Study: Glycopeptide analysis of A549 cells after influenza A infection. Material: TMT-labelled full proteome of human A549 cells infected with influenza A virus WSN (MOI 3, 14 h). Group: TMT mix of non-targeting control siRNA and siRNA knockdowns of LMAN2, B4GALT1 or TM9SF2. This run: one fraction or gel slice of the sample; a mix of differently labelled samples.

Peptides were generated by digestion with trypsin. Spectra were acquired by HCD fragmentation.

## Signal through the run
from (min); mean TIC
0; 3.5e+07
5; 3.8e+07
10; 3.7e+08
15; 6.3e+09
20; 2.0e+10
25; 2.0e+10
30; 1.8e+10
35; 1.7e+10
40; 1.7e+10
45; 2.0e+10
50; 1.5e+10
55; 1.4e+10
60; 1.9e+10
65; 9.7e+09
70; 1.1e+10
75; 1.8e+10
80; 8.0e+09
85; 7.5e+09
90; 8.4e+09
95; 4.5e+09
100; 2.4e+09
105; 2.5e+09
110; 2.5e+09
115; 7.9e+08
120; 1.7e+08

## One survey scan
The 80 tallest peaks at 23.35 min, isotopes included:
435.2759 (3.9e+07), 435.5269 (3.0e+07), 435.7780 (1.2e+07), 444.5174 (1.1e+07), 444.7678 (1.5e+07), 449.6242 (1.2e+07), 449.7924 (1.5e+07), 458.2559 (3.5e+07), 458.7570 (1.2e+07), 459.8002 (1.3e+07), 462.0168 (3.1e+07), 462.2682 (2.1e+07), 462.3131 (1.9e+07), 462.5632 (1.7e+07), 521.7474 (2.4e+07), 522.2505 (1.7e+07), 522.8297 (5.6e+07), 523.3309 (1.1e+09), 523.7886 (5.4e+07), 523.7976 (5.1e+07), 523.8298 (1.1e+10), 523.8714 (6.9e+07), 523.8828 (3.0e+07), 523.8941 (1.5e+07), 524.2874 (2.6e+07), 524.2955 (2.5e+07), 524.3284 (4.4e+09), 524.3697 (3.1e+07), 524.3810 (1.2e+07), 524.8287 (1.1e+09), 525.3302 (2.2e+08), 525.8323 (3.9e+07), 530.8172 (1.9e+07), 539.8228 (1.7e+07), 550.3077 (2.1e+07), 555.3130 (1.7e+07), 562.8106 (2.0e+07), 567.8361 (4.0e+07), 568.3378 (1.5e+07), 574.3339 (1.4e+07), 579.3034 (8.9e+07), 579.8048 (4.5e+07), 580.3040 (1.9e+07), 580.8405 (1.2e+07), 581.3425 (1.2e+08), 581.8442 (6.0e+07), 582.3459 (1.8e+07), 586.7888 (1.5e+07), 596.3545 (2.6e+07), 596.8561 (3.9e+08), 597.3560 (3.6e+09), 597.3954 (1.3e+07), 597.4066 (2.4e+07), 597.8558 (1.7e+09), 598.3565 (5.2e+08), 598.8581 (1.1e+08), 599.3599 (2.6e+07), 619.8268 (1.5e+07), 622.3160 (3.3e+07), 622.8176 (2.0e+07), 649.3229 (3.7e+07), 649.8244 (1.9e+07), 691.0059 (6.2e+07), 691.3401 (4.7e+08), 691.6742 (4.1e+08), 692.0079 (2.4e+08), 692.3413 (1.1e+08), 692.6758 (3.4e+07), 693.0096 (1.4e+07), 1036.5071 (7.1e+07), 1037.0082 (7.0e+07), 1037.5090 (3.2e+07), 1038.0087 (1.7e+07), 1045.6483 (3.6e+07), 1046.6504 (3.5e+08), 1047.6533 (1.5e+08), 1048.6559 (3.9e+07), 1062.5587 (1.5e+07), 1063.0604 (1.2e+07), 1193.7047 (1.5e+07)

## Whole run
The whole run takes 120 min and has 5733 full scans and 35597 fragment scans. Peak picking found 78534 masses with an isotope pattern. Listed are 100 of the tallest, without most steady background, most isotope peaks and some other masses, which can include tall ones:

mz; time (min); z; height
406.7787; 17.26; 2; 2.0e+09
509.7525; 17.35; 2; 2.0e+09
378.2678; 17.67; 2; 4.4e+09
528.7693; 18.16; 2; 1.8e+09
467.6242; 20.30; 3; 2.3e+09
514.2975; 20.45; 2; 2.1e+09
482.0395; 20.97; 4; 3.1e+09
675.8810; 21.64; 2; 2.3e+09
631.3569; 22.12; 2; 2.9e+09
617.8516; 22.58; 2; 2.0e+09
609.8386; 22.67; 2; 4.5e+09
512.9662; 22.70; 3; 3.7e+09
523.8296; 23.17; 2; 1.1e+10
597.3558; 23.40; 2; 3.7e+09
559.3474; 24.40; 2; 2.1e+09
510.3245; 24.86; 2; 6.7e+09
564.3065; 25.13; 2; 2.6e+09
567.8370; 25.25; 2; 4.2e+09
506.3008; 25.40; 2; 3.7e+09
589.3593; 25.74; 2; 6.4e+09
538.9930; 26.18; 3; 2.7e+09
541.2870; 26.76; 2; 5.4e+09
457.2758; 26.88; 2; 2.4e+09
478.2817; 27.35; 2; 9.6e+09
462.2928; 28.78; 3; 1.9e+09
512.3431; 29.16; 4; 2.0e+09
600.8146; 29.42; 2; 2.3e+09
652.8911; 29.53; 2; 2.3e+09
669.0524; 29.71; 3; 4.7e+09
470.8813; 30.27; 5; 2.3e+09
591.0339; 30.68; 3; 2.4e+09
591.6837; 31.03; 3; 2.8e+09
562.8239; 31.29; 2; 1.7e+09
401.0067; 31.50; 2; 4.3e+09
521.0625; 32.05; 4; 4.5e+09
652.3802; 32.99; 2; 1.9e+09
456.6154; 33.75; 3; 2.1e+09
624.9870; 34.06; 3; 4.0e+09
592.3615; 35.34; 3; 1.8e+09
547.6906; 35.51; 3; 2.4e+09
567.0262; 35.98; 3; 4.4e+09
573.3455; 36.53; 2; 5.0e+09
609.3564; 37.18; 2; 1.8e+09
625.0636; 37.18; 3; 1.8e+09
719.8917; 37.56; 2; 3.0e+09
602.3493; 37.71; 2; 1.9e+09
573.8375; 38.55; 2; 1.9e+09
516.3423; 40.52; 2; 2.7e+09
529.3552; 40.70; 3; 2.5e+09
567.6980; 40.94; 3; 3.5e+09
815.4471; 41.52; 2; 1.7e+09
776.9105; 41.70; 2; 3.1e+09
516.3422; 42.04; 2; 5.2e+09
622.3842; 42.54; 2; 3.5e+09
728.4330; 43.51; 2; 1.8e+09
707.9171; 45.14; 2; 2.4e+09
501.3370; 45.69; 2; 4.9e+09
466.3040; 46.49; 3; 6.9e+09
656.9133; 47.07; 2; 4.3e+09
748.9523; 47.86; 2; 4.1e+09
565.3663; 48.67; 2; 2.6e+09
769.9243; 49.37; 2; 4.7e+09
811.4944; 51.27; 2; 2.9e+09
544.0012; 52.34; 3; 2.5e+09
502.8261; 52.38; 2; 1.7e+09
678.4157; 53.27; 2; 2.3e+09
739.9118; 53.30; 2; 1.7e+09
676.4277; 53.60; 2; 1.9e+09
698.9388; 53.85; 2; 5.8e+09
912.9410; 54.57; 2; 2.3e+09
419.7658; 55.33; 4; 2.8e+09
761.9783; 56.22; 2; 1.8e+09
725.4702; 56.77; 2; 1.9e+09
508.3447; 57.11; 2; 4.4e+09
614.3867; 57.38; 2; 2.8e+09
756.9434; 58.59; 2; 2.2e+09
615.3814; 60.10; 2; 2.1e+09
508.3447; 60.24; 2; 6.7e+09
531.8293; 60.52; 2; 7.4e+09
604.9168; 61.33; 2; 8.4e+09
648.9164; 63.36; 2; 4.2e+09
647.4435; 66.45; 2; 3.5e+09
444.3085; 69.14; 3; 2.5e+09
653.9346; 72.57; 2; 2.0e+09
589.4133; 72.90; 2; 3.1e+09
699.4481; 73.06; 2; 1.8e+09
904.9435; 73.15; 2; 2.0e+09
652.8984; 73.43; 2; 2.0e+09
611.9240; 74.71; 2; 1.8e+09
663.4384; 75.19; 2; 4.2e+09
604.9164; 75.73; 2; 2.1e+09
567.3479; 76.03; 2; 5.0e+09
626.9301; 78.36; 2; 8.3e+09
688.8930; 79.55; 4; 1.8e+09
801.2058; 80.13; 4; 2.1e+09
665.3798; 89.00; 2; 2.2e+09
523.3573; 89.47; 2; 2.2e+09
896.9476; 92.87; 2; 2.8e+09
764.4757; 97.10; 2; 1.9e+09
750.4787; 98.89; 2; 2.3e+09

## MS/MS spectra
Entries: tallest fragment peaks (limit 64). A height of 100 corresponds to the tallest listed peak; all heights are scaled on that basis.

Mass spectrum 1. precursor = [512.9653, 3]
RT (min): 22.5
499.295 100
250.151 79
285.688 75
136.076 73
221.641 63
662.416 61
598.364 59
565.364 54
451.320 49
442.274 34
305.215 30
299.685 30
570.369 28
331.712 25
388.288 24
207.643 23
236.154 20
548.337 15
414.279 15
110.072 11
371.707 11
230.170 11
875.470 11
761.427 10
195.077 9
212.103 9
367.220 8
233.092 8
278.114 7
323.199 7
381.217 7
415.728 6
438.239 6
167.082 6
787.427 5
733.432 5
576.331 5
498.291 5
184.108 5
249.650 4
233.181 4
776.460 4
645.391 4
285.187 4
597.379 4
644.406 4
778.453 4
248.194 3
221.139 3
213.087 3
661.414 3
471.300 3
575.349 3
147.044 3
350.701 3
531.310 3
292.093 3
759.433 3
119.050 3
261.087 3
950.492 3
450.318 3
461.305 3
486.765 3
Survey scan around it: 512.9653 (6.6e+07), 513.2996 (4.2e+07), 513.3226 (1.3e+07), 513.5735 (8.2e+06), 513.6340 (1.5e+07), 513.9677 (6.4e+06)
Putative peptide: (+304.21)-HGVYNPNK(+304.21)
Estimated confidence: confident, 99%
Other candidates: none
From: Malate dehydrogenase, mitochondrial (MDH2, P40926)
Ion assignments: 451.320 y1 | 565.364 y2 | 662.416 y3 | 331.712 y3^2+ | 776.460 y4 | 442.274 b1 | 221.641 b1^2+ | 499.295 b2 | 250.151 b2^2+ | 598.364 b3 | 299.685 b3^2+ | 761.427 b4 | 381.217 b4^2+ | 875.470 b5 | 438.239 b5^2+ | 486.765 b6^2+ | 548.337 y2-NH3 | 644.406 y3-H2O | 645.391 y3-NH3 | 323.199 y3-NH3^2+ | 759.433 y4-NH3 | 414.279 a1 | 471.300 a2 | 570.369 a3 | 733.432 a4 | 184.108 internal-NP-CO | 212.103 internal-NP | 278.114 internal-YN | 110.072 imm H | 136.076 imm Y | 305.215 tag ion

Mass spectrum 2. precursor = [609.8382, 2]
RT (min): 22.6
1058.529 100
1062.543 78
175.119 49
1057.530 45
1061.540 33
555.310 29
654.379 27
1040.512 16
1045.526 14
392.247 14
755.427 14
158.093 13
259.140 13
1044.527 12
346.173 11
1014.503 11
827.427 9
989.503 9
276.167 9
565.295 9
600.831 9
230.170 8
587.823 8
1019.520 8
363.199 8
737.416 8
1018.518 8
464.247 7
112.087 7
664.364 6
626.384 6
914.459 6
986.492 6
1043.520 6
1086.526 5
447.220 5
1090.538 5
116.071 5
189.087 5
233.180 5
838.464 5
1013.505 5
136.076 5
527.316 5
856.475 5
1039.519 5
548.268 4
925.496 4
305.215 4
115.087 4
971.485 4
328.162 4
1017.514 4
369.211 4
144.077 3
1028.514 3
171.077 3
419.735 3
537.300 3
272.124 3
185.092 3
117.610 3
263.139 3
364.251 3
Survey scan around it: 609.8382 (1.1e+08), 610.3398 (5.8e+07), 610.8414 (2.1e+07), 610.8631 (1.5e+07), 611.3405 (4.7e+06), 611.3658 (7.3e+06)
Putative peptide: (+304.21)-SYVTTSTR
Estimated confidence: confident, 99%
Other candidates: none
From: Vimentin (VIM, P08670)
Ion assignments: 175.119 y1 | 276.167 y2 | 363.199 y3 | 464.247 y4 | 565.295 y5 | 664.364 y6 | 827.427 y7 | 392.247 b1 | 555.310 b2 | 654.379 b3 | 755.427 b4 | 856.475 b5 | 158.093 y1-NH3 | 259.140 y2-NH3 | 346.173 y3-NH3 | 447.220 y4-NH3 | 548.268 y5-NH3 | 537.300 b2-H2O | 737.416 b4-H2O | 838.464 b5-H2O | 925.496 b6-H2O | 364.251 a1 | 527.316 a2 | 626.384 a3 | 600.831 precursor-H2O^2+ | 112.087 imm R-NH3 | 136.076 imm Y | 305.215 tag ion

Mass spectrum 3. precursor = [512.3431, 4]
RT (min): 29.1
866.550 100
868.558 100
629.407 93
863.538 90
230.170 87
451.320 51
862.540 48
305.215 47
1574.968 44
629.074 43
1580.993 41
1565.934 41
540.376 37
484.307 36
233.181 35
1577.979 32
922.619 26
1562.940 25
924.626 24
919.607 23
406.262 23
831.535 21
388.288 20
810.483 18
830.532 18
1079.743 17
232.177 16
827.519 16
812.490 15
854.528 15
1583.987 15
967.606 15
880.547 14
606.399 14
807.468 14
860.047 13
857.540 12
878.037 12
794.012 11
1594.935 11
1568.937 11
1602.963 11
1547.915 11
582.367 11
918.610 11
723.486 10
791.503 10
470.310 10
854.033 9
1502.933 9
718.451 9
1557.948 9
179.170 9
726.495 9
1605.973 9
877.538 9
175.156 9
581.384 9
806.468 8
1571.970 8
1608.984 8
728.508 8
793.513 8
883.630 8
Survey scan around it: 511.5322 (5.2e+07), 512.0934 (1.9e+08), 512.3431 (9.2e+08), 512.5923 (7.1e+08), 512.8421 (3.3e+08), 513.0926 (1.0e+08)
Putative peptide: (+304.21)-TK(+304.21)EPVK(+304.21)K(+304.21)
Estimated confidence: probable, 90%
Other candidates: none
From: Heterogeneous nuclear ribonucleoprotein D0 (HNRNPD, Q14103)
Ion assignments: 451.320 y1 | 883.630 y2 | 1079.743 y4 | 540.376 y4^2+ | 406.262 b1 | 967.606 b3 | 484.307 b3^2+ | 582.367 b5^2+ | 305.215 tag ion

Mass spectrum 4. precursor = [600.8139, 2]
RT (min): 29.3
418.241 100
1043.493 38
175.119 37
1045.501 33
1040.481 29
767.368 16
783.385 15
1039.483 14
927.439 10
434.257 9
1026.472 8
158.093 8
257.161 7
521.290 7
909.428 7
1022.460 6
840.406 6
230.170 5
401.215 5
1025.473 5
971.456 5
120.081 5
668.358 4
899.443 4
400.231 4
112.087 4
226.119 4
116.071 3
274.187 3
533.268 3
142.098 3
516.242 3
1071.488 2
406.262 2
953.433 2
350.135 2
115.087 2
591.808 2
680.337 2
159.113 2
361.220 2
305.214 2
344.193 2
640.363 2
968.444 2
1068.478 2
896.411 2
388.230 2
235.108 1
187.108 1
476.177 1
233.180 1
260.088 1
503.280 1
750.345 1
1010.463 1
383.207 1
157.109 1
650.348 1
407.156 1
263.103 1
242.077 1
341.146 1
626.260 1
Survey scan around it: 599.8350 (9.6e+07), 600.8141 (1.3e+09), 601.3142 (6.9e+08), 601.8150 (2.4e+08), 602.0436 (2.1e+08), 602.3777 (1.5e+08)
Putative peptide: (+304.21)-ESFDGSVR
Estimated confidence: confident, 99%
Other candidates: none
From: Nucleolin (NCL, P19338)
Ion assignments: 175.119 y1 | 274.187 y2 | 361.220 y3 | 418.241 y4 | 533.268 y5 | 680.337 y6 | 767.368 y7 | 434.257 b1 | 521.290 b2 | 668.358 b3 | 783.385 b4 | 840.406 b5 | 927.439 b6 | 157.109 y1-H2O | 158.093 y1-NH3 | 257.161 y2-NH3 | 344.193 y3-NH3 | 400.231 y4-H2O | 401.215 y4-NH3 | 516.242 y5-NH3 | 750.345 y7-NH3 | 503.280 b2-H2O | 650.348 b3-H2O | 909.428 b6-H2O | 406.262 a1 | 640.363 a3 | 899.443 a6 | 591.808 precursor-H2O^2+ | 159.113 internal-SV-CO | 187.108 internal-SV | 235.108 internal-SF | 242.077 internal-DGS-H2O | 260.088 internal-DGS | 263.103 internal-FD | 350.135 internal-SFD | 407.156 internal-SFDG | 112.087 imm R-NH3 | 120.081 imm F | 305.214 tag ion

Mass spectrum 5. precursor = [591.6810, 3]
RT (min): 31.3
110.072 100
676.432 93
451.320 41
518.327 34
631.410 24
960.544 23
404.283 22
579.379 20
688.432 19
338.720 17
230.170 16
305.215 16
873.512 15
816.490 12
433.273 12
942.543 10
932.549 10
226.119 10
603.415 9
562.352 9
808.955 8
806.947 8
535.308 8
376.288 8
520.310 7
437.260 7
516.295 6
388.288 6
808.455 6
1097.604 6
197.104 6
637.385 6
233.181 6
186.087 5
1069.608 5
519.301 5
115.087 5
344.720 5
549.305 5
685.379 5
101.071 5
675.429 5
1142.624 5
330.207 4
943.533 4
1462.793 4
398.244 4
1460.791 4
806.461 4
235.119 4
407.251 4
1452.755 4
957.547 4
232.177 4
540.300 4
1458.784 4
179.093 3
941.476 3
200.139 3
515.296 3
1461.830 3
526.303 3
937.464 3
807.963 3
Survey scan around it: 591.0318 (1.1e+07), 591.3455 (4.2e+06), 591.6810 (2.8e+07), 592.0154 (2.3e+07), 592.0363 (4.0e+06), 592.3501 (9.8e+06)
Putative peptide: (+304.21)-VNIGQGSHPQK(+304.21)
Estimated confidence: confident, 99%
Other candidates: none
From: Filamin-B (FLNB, O75369)
Ion assignments: 451.320 y1 | 579.379 y2 | 676.432 y3 | 338.720 y3^2+ | 407.251 y4^2+ | 957.547 y6 | 1142.624 y8 | 685.379 y10^2+ | 404.283 b1 | 518.327 b2 | 631.410 b3 | 688.432 b4 | 816.490 b5 | 873.512 b6 | 960.544 b7 | 1097.604 b8 | 549.305 b8^2+ | 562.352 y2-NH3 | 330.207 y3-NH3^2+ | 540.300 b8-H2O^2+ | 376.288 a1 | 603.415 a3 | 932.549 a7 | 1069.608 a8 | 186.087 internal-GQ | 226.119 internal-PQ | 235.119 internal-HP | 101.071 imm Q | 110.072 imm H | 305.215 tag ion

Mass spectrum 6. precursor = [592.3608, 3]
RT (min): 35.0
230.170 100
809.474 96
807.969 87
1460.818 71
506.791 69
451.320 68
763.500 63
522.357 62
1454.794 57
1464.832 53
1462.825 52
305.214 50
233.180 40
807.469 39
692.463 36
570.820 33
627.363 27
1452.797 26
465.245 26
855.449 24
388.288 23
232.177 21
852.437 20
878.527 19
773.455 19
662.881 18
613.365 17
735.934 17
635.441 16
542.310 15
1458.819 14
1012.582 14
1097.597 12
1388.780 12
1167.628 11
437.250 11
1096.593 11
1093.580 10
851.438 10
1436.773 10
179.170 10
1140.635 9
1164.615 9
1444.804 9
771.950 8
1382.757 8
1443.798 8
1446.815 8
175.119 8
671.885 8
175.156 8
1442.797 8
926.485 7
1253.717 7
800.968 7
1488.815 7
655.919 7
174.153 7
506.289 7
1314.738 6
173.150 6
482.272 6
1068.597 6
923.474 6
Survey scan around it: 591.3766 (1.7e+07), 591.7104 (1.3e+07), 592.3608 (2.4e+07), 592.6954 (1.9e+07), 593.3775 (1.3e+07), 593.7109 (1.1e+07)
Putative peptide: (+304.21)-C(+57.02)K(+304.21)DAGLAK(+304.21)
Estimated confidence: confident, 99%
Other candidates: none
From: Aldo-keto reductase family 1 member C1 (AKR1C1, Q04828) (or a close relative)
Ion assignments: 451.320 y1 | 522.357 y2 | 635.441 y3 | 692.463 y4 | 763.500 y5 | 878.527 y6 | 655.919 y7^2+ | 465.245 b1 | 1012.582 b3 | 506.791 b3^2+ | 542.310 b4^2+ | 1140.635 b5 | 570.820 b5^2+ | 1253.717 b6 | 627.363 b6^2+ | 662.881 b7^2+ | 437.250 a1 | 305.214 tag ion

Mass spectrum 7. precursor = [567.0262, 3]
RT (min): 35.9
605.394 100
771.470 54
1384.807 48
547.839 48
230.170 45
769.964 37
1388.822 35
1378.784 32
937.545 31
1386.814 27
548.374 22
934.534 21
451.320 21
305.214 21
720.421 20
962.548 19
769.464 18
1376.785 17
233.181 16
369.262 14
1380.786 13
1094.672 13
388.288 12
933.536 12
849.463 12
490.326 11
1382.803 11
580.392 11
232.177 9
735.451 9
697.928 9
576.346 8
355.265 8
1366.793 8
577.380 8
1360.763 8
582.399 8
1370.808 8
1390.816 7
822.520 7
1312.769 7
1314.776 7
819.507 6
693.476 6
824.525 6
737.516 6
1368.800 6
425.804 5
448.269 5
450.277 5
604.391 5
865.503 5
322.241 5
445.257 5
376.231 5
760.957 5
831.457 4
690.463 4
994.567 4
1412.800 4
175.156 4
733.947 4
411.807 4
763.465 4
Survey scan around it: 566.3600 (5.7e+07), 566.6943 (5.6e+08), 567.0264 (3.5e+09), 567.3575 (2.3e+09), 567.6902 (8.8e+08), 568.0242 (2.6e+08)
Putative peptide: (+304.21)-K(+304.21)LEDGPK(+304.21)
Estimated confidence: confident, 99%
Other candidates: none
From: Elongation factor 1-alpha 1 (EEF1A1, P68104) (or a close relative)
Ion assignments: 451.320 y1 | 548.374 y2 | 605.394 y3 | 720.421 y4 | 849.463 y5 | 962.548 y6 | 737.516 b1 | 369.262 b1^2+ | 425.804 b2^2+ | 490.326 b3^2+ | 1094.672 b4 | 547.839 b4^2+ | 576.346 b5^2+ | 831.457 y5-H2O | 305.214 tag ion

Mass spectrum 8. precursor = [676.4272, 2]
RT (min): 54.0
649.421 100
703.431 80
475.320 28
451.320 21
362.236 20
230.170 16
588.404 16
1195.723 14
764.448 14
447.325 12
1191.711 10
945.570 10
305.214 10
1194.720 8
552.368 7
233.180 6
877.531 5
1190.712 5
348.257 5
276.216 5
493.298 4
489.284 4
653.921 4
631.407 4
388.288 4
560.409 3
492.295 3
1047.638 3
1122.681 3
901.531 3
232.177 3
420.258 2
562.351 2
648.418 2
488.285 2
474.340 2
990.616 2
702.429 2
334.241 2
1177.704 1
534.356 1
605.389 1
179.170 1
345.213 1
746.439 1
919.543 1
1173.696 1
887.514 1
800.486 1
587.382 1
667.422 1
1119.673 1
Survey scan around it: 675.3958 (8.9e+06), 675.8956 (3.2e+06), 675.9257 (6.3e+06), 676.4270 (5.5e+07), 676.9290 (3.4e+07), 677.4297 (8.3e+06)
Putative peptide: (+304.21)-GIIDPTK(+304.21)
Estimated confidence: confident, 99%
Other candidates: none
From: 60 kDa heat shock protein, mitochondrial (HSPD1, P10809)
Ion assignments: 451.320 y1 | 552.368 y2 | 649.421 y3 | 764.448 y4 | 877.531 y5 | 990.616 y6 | 362.236 b1 | 475.320 b2 | 588.404 b3 | 703.431 b4 | 800.486 b5 | 901.531 b6 | 534.356 y2-H2O | 631.407 y3-H2O | 746.439 y4-H2O | 334.241 a1 | 447.325 a2 | 560.409 a3 | 667.422 precursor-H2O^2+ | 305.214 tag ion

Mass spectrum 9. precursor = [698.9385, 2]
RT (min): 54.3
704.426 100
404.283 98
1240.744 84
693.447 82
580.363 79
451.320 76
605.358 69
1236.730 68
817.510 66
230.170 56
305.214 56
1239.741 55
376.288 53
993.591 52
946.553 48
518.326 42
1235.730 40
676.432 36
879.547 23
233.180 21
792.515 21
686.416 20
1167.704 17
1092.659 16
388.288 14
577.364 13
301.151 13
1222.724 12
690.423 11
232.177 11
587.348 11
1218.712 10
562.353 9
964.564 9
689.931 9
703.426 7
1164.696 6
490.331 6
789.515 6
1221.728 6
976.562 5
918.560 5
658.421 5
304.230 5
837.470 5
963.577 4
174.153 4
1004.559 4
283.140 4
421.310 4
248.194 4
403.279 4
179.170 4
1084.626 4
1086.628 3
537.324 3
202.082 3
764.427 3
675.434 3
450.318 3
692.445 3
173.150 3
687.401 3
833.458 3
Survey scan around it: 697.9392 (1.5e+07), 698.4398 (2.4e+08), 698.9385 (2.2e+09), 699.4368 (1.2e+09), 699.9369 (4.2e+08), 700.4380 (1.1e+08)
Putative peptide: (+304.21)-VNSVIEK(+304.21)
Estimated confidence: confident, 99%
Other candidates: none
From: Hemagglutinin (HA, A0A516TQ70, Influenza A virus)
Ion assignments: 451.320 y1 | 580.363 y2 | 693.447 y3 | 792.515 y4 | 879.547 y5 | 993.591 y6 | 404.283 b1 | 518.326 b2 | 605.358 b3 | 704.426 b4 | 817.510 b5 | 946.553 b6 | 562.353 y2-H2O | 675.434 y3-H2O | 976.562 y6-NH3 | 587.348 b3-H2O | 686.416 b4-H2O | 687.401 b4-NH3 | 376.288 a1 | 490.331 a2 | 577.364 a3 | 676.432 a4 | 789.515 a5 | 918.560 a6 | 689.931 precursor-H2O^2+ | 690.423 precursor-NH3^2+ | 202.082 internal-NS | 283.140 internal-NSV-H2O | 301.151 internal-NSV | 305.214 tag ion

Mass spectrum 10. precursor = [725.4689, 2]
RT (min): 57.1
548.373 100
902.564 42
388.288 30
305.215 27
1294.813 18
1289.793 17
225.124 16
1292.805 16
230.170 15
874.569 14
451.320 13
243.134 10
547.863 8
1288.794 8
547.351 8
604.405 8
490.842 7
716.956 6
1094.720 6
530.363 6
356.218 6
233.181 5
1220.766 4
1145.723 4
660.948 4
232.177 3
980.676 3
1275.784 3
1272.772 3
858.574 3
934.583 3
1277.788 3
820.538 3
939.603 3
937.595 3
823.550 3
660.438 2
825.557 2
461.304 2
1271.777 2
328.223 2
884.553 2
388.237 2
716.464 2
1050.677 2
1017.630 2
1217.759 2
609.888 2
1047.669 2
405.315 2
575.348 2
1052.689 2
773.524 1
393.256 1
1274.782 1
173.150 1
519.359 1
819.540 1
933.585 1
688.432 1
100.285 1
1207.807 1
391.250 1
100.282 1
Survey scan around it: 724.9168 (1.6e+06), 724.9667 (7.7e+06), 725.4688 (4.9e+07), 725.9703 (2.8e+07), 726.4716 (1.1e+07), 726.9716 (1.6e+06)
Putative peptide: (+42.01)-SLLNK(+304.21)PK(+304.21)
Estimated confidence: confident, 99%
Other candidates: none
From: Small nuclear ribonucleoprotein Sm D2 (SNRPD2, P62316)
Ion assignments: 451.320 y1 | 548.373 y2 | 980.676 y3 | 1094.720 y4 | 547.863 y4^2+ | 1207.807 y5 | 604.405 y5^2+ | 660.948 y6^2+ | 243.134 b2 | 356.218 b3 | 902.564 b5 | 530.363 y2-H2O | 225.124 b2-H2O | 884.553 b5-H2O | 328.223 a3 | 874.569 a5 | 716.464 precursor-H2O^2+ | 716.956 precursor-NH3^2+ | 519.359 internal-NK(+304.21)-CO | 547.351 internal-NK(+304.21) | 660.438 internal-LNK(+304.21) | 773.524 internal-LLNK(+304.21) | 305.215 tag ion

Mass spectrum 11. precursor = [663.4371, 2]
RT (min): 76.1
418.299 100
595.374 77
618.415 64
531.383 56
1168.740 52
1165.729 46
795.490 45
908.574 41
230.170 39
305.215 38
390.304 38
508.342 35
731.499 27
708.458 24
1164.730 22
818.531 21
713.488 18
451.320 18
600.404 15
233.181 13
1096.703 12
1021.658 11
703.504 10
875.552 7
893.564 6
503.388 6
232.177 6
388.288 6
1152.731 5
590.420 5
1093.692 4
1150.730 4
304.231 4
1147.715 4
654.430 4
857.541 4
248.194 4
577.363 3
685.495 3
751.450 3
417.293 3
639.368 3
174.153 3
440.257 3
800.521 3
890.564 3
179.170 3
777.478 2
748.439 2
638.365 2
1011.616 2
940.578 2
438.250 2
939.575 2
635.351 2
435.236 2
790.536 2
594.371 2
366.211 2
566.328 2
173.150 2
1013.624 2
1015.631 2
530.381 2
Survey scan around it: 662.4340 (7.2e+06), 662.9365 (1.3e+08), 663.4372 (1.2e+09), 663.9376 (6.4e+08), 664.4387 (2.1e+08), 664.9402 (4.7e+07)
Putative peptide: (+304.21)-LLSISGK(+304.21)
Estimated confidence: possible, 40%
Other candidates: (+304.21)-LLSLSGK(+304.21) [possible, 40%]; (+304.21)-ILSLSGK(+304.21) [unlikely, 5%]; (+304.21)-LISISGK(+304.21) [unlikely, 5%]
Leucine and isoleucine cannot be told apart here.
From: Nucleophosmin (NPM1, P06748) (or a close relative)
Ion assignments (first sequence): 451.320 y1 | 508.342 y2 | 595.374 y3 | 708.458 y4 | 795.490 y5 | 908.574 y6 | 418.299 b1 | 531.383 b2 | 618.415 b3 | 731.499 b4 | 818.531 b5 | 875.552 b6 | 577.363 y3-H2O | 777.478 y5-H2O | 890.564 y6-H2O | 600.404 b3-H2O | 713.488 b4-H2O | 800.521 b5-H2O | 857.541 b6-H2O | 390.304 a1 | 503.388 a2 | 590.420 a3 | 703.504 a4 | 790.536 a5 | 654.430 precursor-H2O^2+ | 305.215 tag ion

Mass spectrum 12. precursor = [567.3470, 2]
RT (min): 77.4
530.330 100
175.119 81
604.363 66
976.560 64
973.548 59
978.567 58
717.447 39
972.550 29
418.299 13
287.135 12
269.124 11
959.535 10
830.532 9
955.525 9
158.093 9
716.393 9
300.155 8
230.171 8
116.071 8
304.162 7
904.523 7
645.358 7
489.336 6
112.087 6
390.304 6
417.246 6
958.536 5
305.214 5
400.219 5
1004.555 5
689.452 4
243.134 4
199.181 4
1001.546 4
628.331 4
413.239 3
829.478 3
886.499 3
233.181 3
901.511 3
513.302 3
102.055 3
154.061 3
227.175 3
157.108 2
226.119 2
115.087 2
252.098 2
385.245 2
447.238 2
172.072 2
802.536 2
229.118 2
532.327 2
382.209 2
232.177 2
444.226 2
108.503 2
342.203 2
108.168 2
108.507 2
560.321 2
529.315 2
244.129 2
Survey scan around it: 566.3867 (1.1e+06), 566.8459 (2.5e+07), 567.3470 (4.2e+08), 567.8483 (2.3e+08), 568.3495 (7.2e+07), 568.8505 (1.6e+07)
Putative peptide: (+304.21)-LADLIER
Estimated confidence: confident, 99%
Other candidates: none
From: Aldehyde dehydrogenase 1A1 (ALDH1A1, P00352) (or a close relative)
Ion assignments: 175.119 y1 | 304.162 y2 | 417.246 y3 | 530.330 y4 | 645.358 y5 | 716.393 y6 | 418.299 b1 | 489.336 b2 | 604.363 b3 | 717.447 b4 | 830.532 b5 | 157.108 y1-H2O | 158.093 y1-NH3 | 287.135 y2-NH3 | 400.219 y3-NH3 | 513.302 y4-NH3 | 628.331 y5-NH3 | 390.304 a1 | 689.452 a4 | 802.536 a5 | 199.181 internal-LI-CO | 227.175 internal-LI | 229.118 internal-DL | 243.134 internal-IE | 300.155 internal-ADL | 342.203 internal-DLI | 413.239 internal-ADLI | 102.055 imm E | 112.087 imm R-NH3 | 305.214 tag ion

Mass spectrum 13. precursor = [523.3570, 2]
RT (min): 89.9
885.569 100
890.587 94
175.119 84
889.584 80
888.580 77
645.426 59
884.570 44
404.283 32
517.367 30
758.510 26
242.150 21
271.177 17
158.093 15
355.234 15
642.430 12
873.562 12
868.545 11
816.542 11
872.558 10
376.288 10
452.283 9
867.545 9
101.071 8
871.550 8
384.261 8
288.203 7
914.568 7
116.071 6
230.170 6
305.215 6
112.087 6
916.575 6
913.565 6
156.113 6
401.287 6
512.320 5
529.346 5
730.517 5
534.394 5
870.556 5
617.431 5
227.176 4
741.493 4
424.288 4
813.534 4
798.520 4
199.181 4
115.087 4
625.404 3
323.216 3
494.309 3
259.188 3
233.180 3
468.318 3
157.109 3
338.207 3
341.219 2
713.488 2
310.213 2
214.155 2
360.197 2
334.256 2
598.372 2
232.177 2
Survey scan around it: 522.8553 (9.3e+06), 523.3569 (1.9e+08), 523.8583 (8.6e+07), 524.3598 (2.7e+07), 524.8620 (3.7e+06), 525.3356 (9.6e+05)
Putative peptide: (+304.21)-VLAGILR
Estimated confidence: likely, 80%
Other candidates: (+304.21)-VLAGLIR [unlikely, 15%]
Leucine and isoleucine cannot be told apart here.
From: Gem-associated protein 4 (GEMIN4, P57678) (or a close relative)
Ion assignments (first sequence): 175.119 y1 | 288.203 y2 | 401.287 y3 | 529.346 y5 | 642.430 y6 | 404.283 b1 | 517.367 b2 | 645.426 b4 | 758.510 b5 | 157.109 y1-H2O | 158.093 y1-NH3 | 271.177 y2-NH3 | 384.261 y3-NH3 | 512.320 y5-NH3 | 625.404 y6-NH3 | 376.288 a1 | 617.431 a4 | 730.517 a5 | 242.150 internal-LAG | 355.234 internal-LAGI | 112.087 imm R-NH3 | 305.215 tag ion

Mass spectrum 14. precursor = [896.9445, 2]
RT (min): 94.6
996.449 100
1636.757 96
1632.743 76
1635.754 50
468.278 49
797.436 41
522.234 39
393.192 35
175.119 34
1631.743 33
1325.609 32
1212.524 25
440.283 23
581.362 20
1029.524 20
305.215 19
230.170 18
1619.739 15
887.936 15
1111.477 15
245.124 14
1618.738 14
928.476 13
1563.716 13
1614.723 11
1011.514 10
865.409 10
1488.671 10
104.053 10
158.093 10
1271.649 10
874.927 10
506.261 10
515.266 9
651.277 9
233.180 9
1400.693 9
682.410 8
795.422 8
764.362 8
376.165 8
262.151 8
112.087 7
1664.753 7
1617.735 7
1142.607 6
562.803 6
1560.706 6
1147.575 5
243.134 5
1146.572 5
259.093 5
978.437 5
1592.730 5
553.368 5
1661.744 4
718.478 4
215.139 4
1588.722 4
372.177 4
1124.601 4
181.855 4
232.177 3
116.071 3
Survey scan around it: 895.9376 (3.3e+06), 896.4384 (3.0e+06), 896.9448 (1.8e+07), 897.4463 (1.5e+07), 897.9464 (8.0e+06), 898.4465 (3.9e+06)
Putative peptide: (+304.21)-YLTDMTLEEMSR
Estimated confidence: unlikely, 35%
Other candidates: (+304.21)-YLTDMTIEEMSR [unlikely, 35%]; (+304.21)-YITDMTLEEMSR [unlikely, 20%]; (+304.21)-YITDMTIEEMSR [unlikely, 10%]
Leucine and isoleucine cannot be told apart here.
From: Non-structural protein 1 (NS1, A0A516TQ85, Influenza A virus)
Ion assignments (first sequence): 175.119 y1 | 262.151 y2 | 393.192 y3 | 522.234 y4 | 651.277 y5 | 764.362 y6 | 865.409 y7 | 996.449 y8 | 1111.477 y9 | 1212.524 y10 | 1325.609 y11 | 468.278 b1 | 581.362 b2 | 682.410 b3 | 797.436 b4 | 928.476 b5 | 1029.524 b6 | 1142.607 b7 | 1271.649 b8 | 1400.693 b9 | 158.093 y1-NH3 | 245.124 y2-NH3 | 376.165 y3-NH3 | 978.437 y8-H2O | 1011.514 b6-H2O | 1124.601 b7-H2O | 440.283 a1 | 553.368 a2 | 887.936 precursor-H2O^2+ | 215.139 internal-LT | 243.134 internal-LE | 259.093 internal-EE | 372.177 internal-LEE | 104.053 imm M | 112.087 imm R-NH3 | 305.215 tag ion

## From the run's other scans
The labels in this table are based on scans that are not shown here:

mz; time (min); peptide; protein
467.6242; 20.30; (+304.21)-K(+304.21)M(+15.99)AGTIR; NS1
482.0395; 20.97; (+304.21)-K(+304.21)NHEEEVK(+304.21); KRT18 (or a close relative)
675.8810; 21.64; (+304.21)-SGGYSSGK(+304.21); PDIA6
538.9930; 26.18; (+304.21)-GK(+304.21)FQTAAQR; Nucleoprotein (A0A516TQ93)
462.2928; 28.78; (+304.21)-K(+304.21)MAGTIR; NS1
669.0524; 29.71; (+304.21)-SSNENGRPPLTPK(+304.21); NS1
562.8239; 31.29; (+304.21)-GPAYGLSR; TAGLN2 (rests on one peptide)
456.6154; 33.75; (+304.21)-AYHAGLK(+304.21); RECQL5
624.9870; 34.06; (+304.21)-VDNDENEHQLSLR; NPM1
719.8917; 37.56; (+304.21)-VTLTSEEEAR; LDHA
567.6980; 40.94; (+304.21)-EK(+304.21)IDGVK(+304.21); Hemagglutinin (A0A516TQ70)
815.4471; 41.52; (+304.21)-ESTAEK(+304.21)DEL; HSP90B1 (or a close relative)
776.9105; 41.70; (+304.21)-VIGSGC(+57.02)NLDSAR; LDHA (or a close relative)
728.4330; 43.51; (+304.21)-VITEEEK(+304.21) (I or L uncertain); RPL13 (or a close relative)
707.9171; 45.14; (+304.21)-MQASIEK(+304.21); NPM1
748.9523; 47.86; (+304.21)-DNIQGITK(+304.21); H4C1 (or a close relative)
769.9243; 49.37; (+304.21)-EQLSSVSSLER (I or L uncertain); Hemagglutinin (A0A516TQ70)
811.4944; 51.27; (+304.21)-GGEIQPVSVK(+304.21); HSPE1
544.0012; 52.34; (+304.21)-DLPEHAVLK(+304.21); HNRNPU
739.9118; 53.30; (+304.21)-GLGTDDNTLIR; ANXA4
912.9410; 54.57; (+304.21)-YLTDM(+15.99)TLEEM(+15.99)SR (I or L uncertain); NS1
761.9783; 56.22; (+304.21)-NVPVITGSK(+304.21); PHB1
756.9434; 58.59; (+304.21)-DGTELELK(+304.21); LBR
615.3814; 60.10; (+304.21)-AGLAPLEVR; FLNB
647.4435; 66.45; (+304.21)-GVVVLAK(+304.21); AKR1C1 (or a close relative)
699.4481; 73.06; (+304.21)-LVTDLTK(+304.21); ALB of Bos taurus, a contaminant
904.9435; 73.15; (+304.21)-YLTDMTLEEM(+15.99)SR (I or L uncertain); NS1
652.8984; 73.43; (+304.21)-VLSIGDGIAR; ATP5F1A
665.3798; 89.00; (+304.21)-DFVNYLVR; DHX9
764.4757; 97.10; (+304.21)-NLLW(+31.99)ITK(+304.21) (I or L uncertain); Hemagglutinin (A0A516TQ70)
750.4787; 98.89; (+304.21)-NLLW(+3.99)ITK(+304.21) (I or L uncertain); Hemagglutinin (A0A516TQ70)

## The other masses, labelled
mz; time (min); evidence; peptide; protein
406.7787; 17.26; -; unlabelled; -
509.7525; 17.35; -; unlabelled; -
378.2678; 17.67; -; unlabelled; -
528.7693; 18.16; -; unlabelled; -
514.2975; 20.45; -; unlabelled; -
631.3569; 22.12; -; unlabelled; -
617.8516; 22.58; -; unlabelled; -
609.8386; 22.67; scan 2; (+304.21)-SYVTTSTR; VIM
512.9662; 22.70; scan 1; (+304.21)-HGVYNPNK(+304.21); MDH2
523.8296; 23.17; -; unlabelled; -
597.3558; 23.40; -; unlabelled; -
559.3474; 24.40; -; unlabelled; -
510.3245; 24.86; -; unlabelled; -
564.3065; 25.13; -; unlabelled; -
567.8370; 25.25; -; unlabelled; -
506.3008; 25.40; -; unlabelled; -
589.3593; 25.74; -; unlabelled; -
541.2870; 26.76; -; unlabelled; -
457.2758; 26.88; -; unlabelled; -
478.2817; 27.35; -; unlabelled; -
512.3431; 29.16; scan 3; (+304.21)-TK(+304.21)EPVK(+304.21)K(+304.21); HNRNPD
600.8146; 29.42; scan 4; (+304.21)-ESFDGSVR; NCL
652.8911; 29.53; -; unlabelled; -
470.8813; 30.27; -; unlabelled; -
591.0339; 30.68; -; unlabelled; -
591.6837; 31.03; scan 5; (+304.21)-VNIGQGSHPQK(+304.21); FLNB
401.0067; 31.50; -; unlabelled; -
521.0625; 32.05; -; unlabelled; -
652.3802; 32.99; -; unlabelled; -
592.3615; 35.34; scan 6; (+304.21)-C(+57.02)K(+304.21)DAGLAK(+304.21); AKR1C1 (or a close relative)
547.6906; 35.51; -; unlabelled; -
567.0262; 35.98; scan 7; (+304.21)-K(+304.21)LEDGPK(+304.21); EEF1A1 (or a close relative)
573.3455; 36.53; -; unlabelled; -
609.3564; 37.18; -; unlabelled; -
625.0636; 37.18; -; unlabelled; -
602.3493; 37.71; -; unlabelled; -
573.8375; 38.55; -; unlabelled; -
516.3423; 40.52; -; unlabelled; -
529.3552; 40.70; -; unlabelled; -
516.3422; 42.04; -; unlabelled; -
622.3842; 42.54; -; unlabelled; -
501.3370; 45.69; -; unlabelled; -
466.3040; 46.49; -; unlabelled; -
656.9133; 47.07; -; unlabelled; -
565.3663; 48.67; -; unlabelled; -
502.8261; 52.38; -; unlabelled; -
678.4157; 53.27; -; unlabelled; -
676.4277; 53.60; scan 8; (+304.21)-GIIDPTK(+304.21); HSPD1
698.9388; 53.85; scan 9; (+304.21)-VNSVIEK(+304.21); Hemagglutinin (A0A516TQ70)
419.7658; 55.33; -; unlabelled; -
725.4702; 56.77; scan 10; (+42.01)-SLLNK(+304.21)PK(+304.21); SNRPD2
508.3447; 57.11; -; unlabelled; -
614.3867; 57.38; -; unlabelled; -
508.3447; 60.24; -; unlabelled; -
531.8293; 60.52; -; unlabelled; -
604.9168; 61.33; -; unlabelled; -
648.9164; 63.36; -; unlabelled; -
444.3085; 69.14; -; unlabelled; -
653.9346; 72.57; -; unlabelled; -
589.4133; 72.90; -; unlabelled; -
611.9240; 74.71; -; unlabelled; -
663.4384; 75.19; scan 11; (+304.21)-LLSISGK(+304.21) (I or L uncertain); NPM1 (or a close relative)
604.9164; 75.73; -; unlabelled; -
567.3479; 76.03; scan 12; (+304.21)-LADLIER; ALDH1A1 (or a close relative)
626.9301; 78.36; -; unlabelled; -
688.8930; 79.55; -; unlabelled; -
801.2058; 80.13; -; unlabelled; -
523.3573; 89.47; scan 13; (+304.21)-VLAGILR (I or L uncertain); GEMIN4 (or a close relative)
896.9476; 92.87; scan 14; (+304.21)-YLTDMTLEEMSR (I or L uncertain); NS1

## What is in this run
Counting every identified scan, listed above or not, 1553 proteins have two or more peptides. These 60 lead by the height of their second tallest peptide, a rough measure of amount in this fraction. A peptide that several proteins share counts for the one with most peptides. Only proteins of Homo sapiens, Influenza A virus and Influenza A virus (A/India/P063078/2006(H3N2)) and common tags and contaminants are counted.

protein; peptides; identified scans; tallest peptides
Hemagglutinin (HA, A0A516TQ70, Influenza A virus); 17; 108; 5.8e+09 4.7e+09 3.5e+09
Nucleophosmin (NPM1, P06748); 8; 55; 4.2e+09 4.0e+09 2.4e+09
L-lactate dehydrogenase A chain (LDHA, P00338); 7; 20; 3.1e+09 3.0e+09 1.3e+08
Non-structural protein 1 (NS1, A0A516TQ85, Influenza A virus); 21; 144; 4.7e+09 2.8e+09 2.3e+09
Aldo-keto reductase family 1 member C1 (AKR1C1, Q04828) (or a close relative); 4; 17; 3.5e+09 2.3e+09 1.8e+09
Filamin-B (FLNB, O75369); 11; 23; 2.8e+09 2.1e+09 7.0e+08
Keratin, type II cytoskeletal 8 (KRT8, P05787); 27; 104; 5.6e+09 1.7e+09 1.7e+09
Histone H1.4 (H1-4, P10412); 7; 19; 3.4e+09 1.7e+09 3.4e+08
Vimentin (VIM, P08670); 15; 24; 4.5e+09 1.6e+09 9.5e+07
Large ribosomal subunit protein eL13 (RPL13, P26373); 2; 4; 1.8e+09 1.5e+09
Histone H1.5 (H1-5, P16401); 2; 10; 1.5e+09 1.4e+09
Nucleolin (NCL, P19338); 13; 21; 2.3e+09 1.2e+09 6.2e+08
ATP-dependent RNA helicase A (DHX9, Q08211); 6; 12; 2.2e+09 1.2e+09 5.7e+08
Heat shock 70 kDa protein 1A (HSPA1A, P0DMV8); 11; 29; 1.1e+09 1.1e+09 8.8e+08
Stress-70 protein, mitochondrial (HSPA9, P38646); 12; 28; 1.6e+09 1.1e+09 6.6e+08
Prelamin-A/C (LMNA, P02545); 9; 23; 1.3e+09 1.1e+09 1.0e+09
Keratin, type II cytoskeletal 7 (KRT7, P08729); 9; 15; 1.2e+09 1.1e+09 5.8e+07
Large ribosomal subunit protein eL18 (RPL18, Q07020); 4; 10; 1.9e+09 1.1e+09 4.7e+08
Small ribosomal subunit protein uS4 (RPS9, P46781); 3; 7; 1.3e+09 1.1e+09 8.9e+07
Filamin-A (FLNA, P21333); 24; 47; 1.2e+09 1.0e+09 9.4e+08
Small nuclear ribonucleoprotein Sm D2 (SNRPD2, P62316); 4; 8; 1.9e+09 9.8e+08 6.2e+08
Leucine-rich PPR motif-containing protein, mitochondrial (LRPPRC, P42704); 16; 38; 1.1e+09 9.7e+08 7.1e+08
Plectin (PLEC, Q15149); 44; 79; 9.8e+08 9.5e+08 7.1e+08
Alpha-actinin-4 (ACTN4, O43707); 17; 45; 1.0e+09 9.4e+08 3.1e+08
ATP synthase F(1) complex subunit alpha, mitochondrial (ATP5F1A, P25705); 7; 15; 2.0e+09 9.2e+08 1.4e+08
Brain acid soluble protein 1 (BASP1, P80723); 5; 10; 9.6e+08 8.6e+08 2.7e+07
DNA-dependent protein kinase catalytic subunit (PRKDC, P78527); 29; 64; 1.0e+09 7.3e+08 3.9e+08
Nucleoprotein (NP, A0A516TQ93, Influenza A virus); 34; 80; 2.7e+09 7.0e+08 6.1e+08
Histone H4 (H4C1, P62805); 6; 18; 4.1e+09 6.9e+08 5.6e+07
Eukaryotic initiation factor 4A-I (EIF4A1, P60842); 4; 6; 1.5e+09 6.7e+08 3.0e+07
Neuroblast differentiation-associated protein AHNAK (AHNAK, Q09666); 33; 48; 2.4e+09 6.6e+08 6.6e+08
Myosin-9 (MYH9, P35579); 18; 42; 8.7e+08 6.5e+08 5.2e+08
Albumin (ALB, P02769, Bos taurus), a common contaminant; 11; 16; 1.8e+09 6.5e+08 4.6e+07
Aspartate aminotransferase, mitochondrial (GOT2, P00505); 8; 19; 1.6e+09 6.4e+08 1.8e+08
Protein disulfide-isomerase A3 (PDIA3, P30101); 6; 12; 9.4e+08 6.4e+08 9.1e+07
Integrin beta-1 (ITGB1, P05556); 4; 9; 8.0e+08 6.2e+08 1.7e+08
Splicing factor 3B subunit 1 (SF3B1, O75533); 6; 11; 7.1e+08 6.0e+08 1.9e+08
Poly(rC)-binding protein 1 (PCBP1, Q15365); 6; 14; 1.2e+09 5.7e+08 2.4e+08
Fatty acid synthase (FASN, P49327); 17; 31; 1.0e+09 5.5e+08 2.0e+08
Heat shock cognate 71 kDa protein (HSPA8, P11142); 15; 43; 1.2e+09 5.4e+08 3.1e+08
Non-POU domain-containing octamer-binding protein (NONO, Q15233); 9; 40; 1.5e+09 5.4e+08 5.3e+08
Heat shock protein beta-1 (HSPB1, P04792); 2; 4; 5.4e+08 5.3e+08
Heat shock protein 75 kDa, mitochondrial (TRAP1, Q12931); 3; 6; 5.9e+08 5.1e+08 6.0e+07
Serine protease 1 (PRSS1, P00760, Bos taurus), a common contaminant; 11; 43; 1.0e+09 4.9e+08 1.9e+08
Nucleolar and coiled-body phosphoprotein 1 (NOLC1, Q14978); 9; 20; 8.9e+08 4.8e+08 4.5e+08
Non-histone chromosomal protein HMG-14 (HMGN1, P05114); 3; 7; 1.4e+09 4.8e+08 2.9e+08
Trifunctional enzyme subunit alpha, mitochondrial (HADHA, P40939); 7; 17; 4.8e+08 4.7e+08 2.8e+08
DNA topoisomerase 1 (TOP1, P11387); 4; 5; 6.5e+08 4.6e+08 1.0e+08
ATP-citrate synthase (ACLY, P53396); 7; 26; 7.5e+08 4.5e+08 3.1e+08
Putative ribosomal protein uL10-like (RPLP0P6, Q8NHW5) (or a close relative); 5; 12; 5.3e+08 4.5e+08 3.2e+08
Large ribosomal subunit protein eL8 (RPL7A, P62424); 5; 11; 1.1e+09 4.5e+08 3.2e+08
Heat shock protein HSP 90-beta (HSP90AB1, P08238); 9; 37; 7.7e+08 4.4e+08 7.8e+07
Keratin, type I cytoskeletal 18 (KRT18, P05783); 16; 28; 3.1e+09 4.1e+08 3.3e+08
Transketolase (TKT, P29401); 11; 25; 4.8e+08 4.1e+08 2.9e+08
Myoferlin (MYOF, Q9NZM1); 11; 29; 5.1e+08 4.0e+08 2.5e+08
Polymerase basic protein 2 (PB2, A0A6G5ZU24, Influenza A virus); 12; 37; 4.9e+08 3.9e+08 3.3e+08
T-complex protein 1 subunit epsilon (CCT5, P48643); 4; 5; 4.3e+08 3.7e+08 9.7e+06
Nuclear export protein (NS2, A0A348FVA7, Influenza A virus); 2; 13; 9.3e+08 3.6e+08
T-complex protein 1 subunit beta (CCT2, P78371); 4; 6; 1.1e+09 3.5e+08 6.4e+06
RNA-binding protein 14 (RBM14, Q96PK6); 7; 16; 4.2e+08 3.4e+08 2.5e+08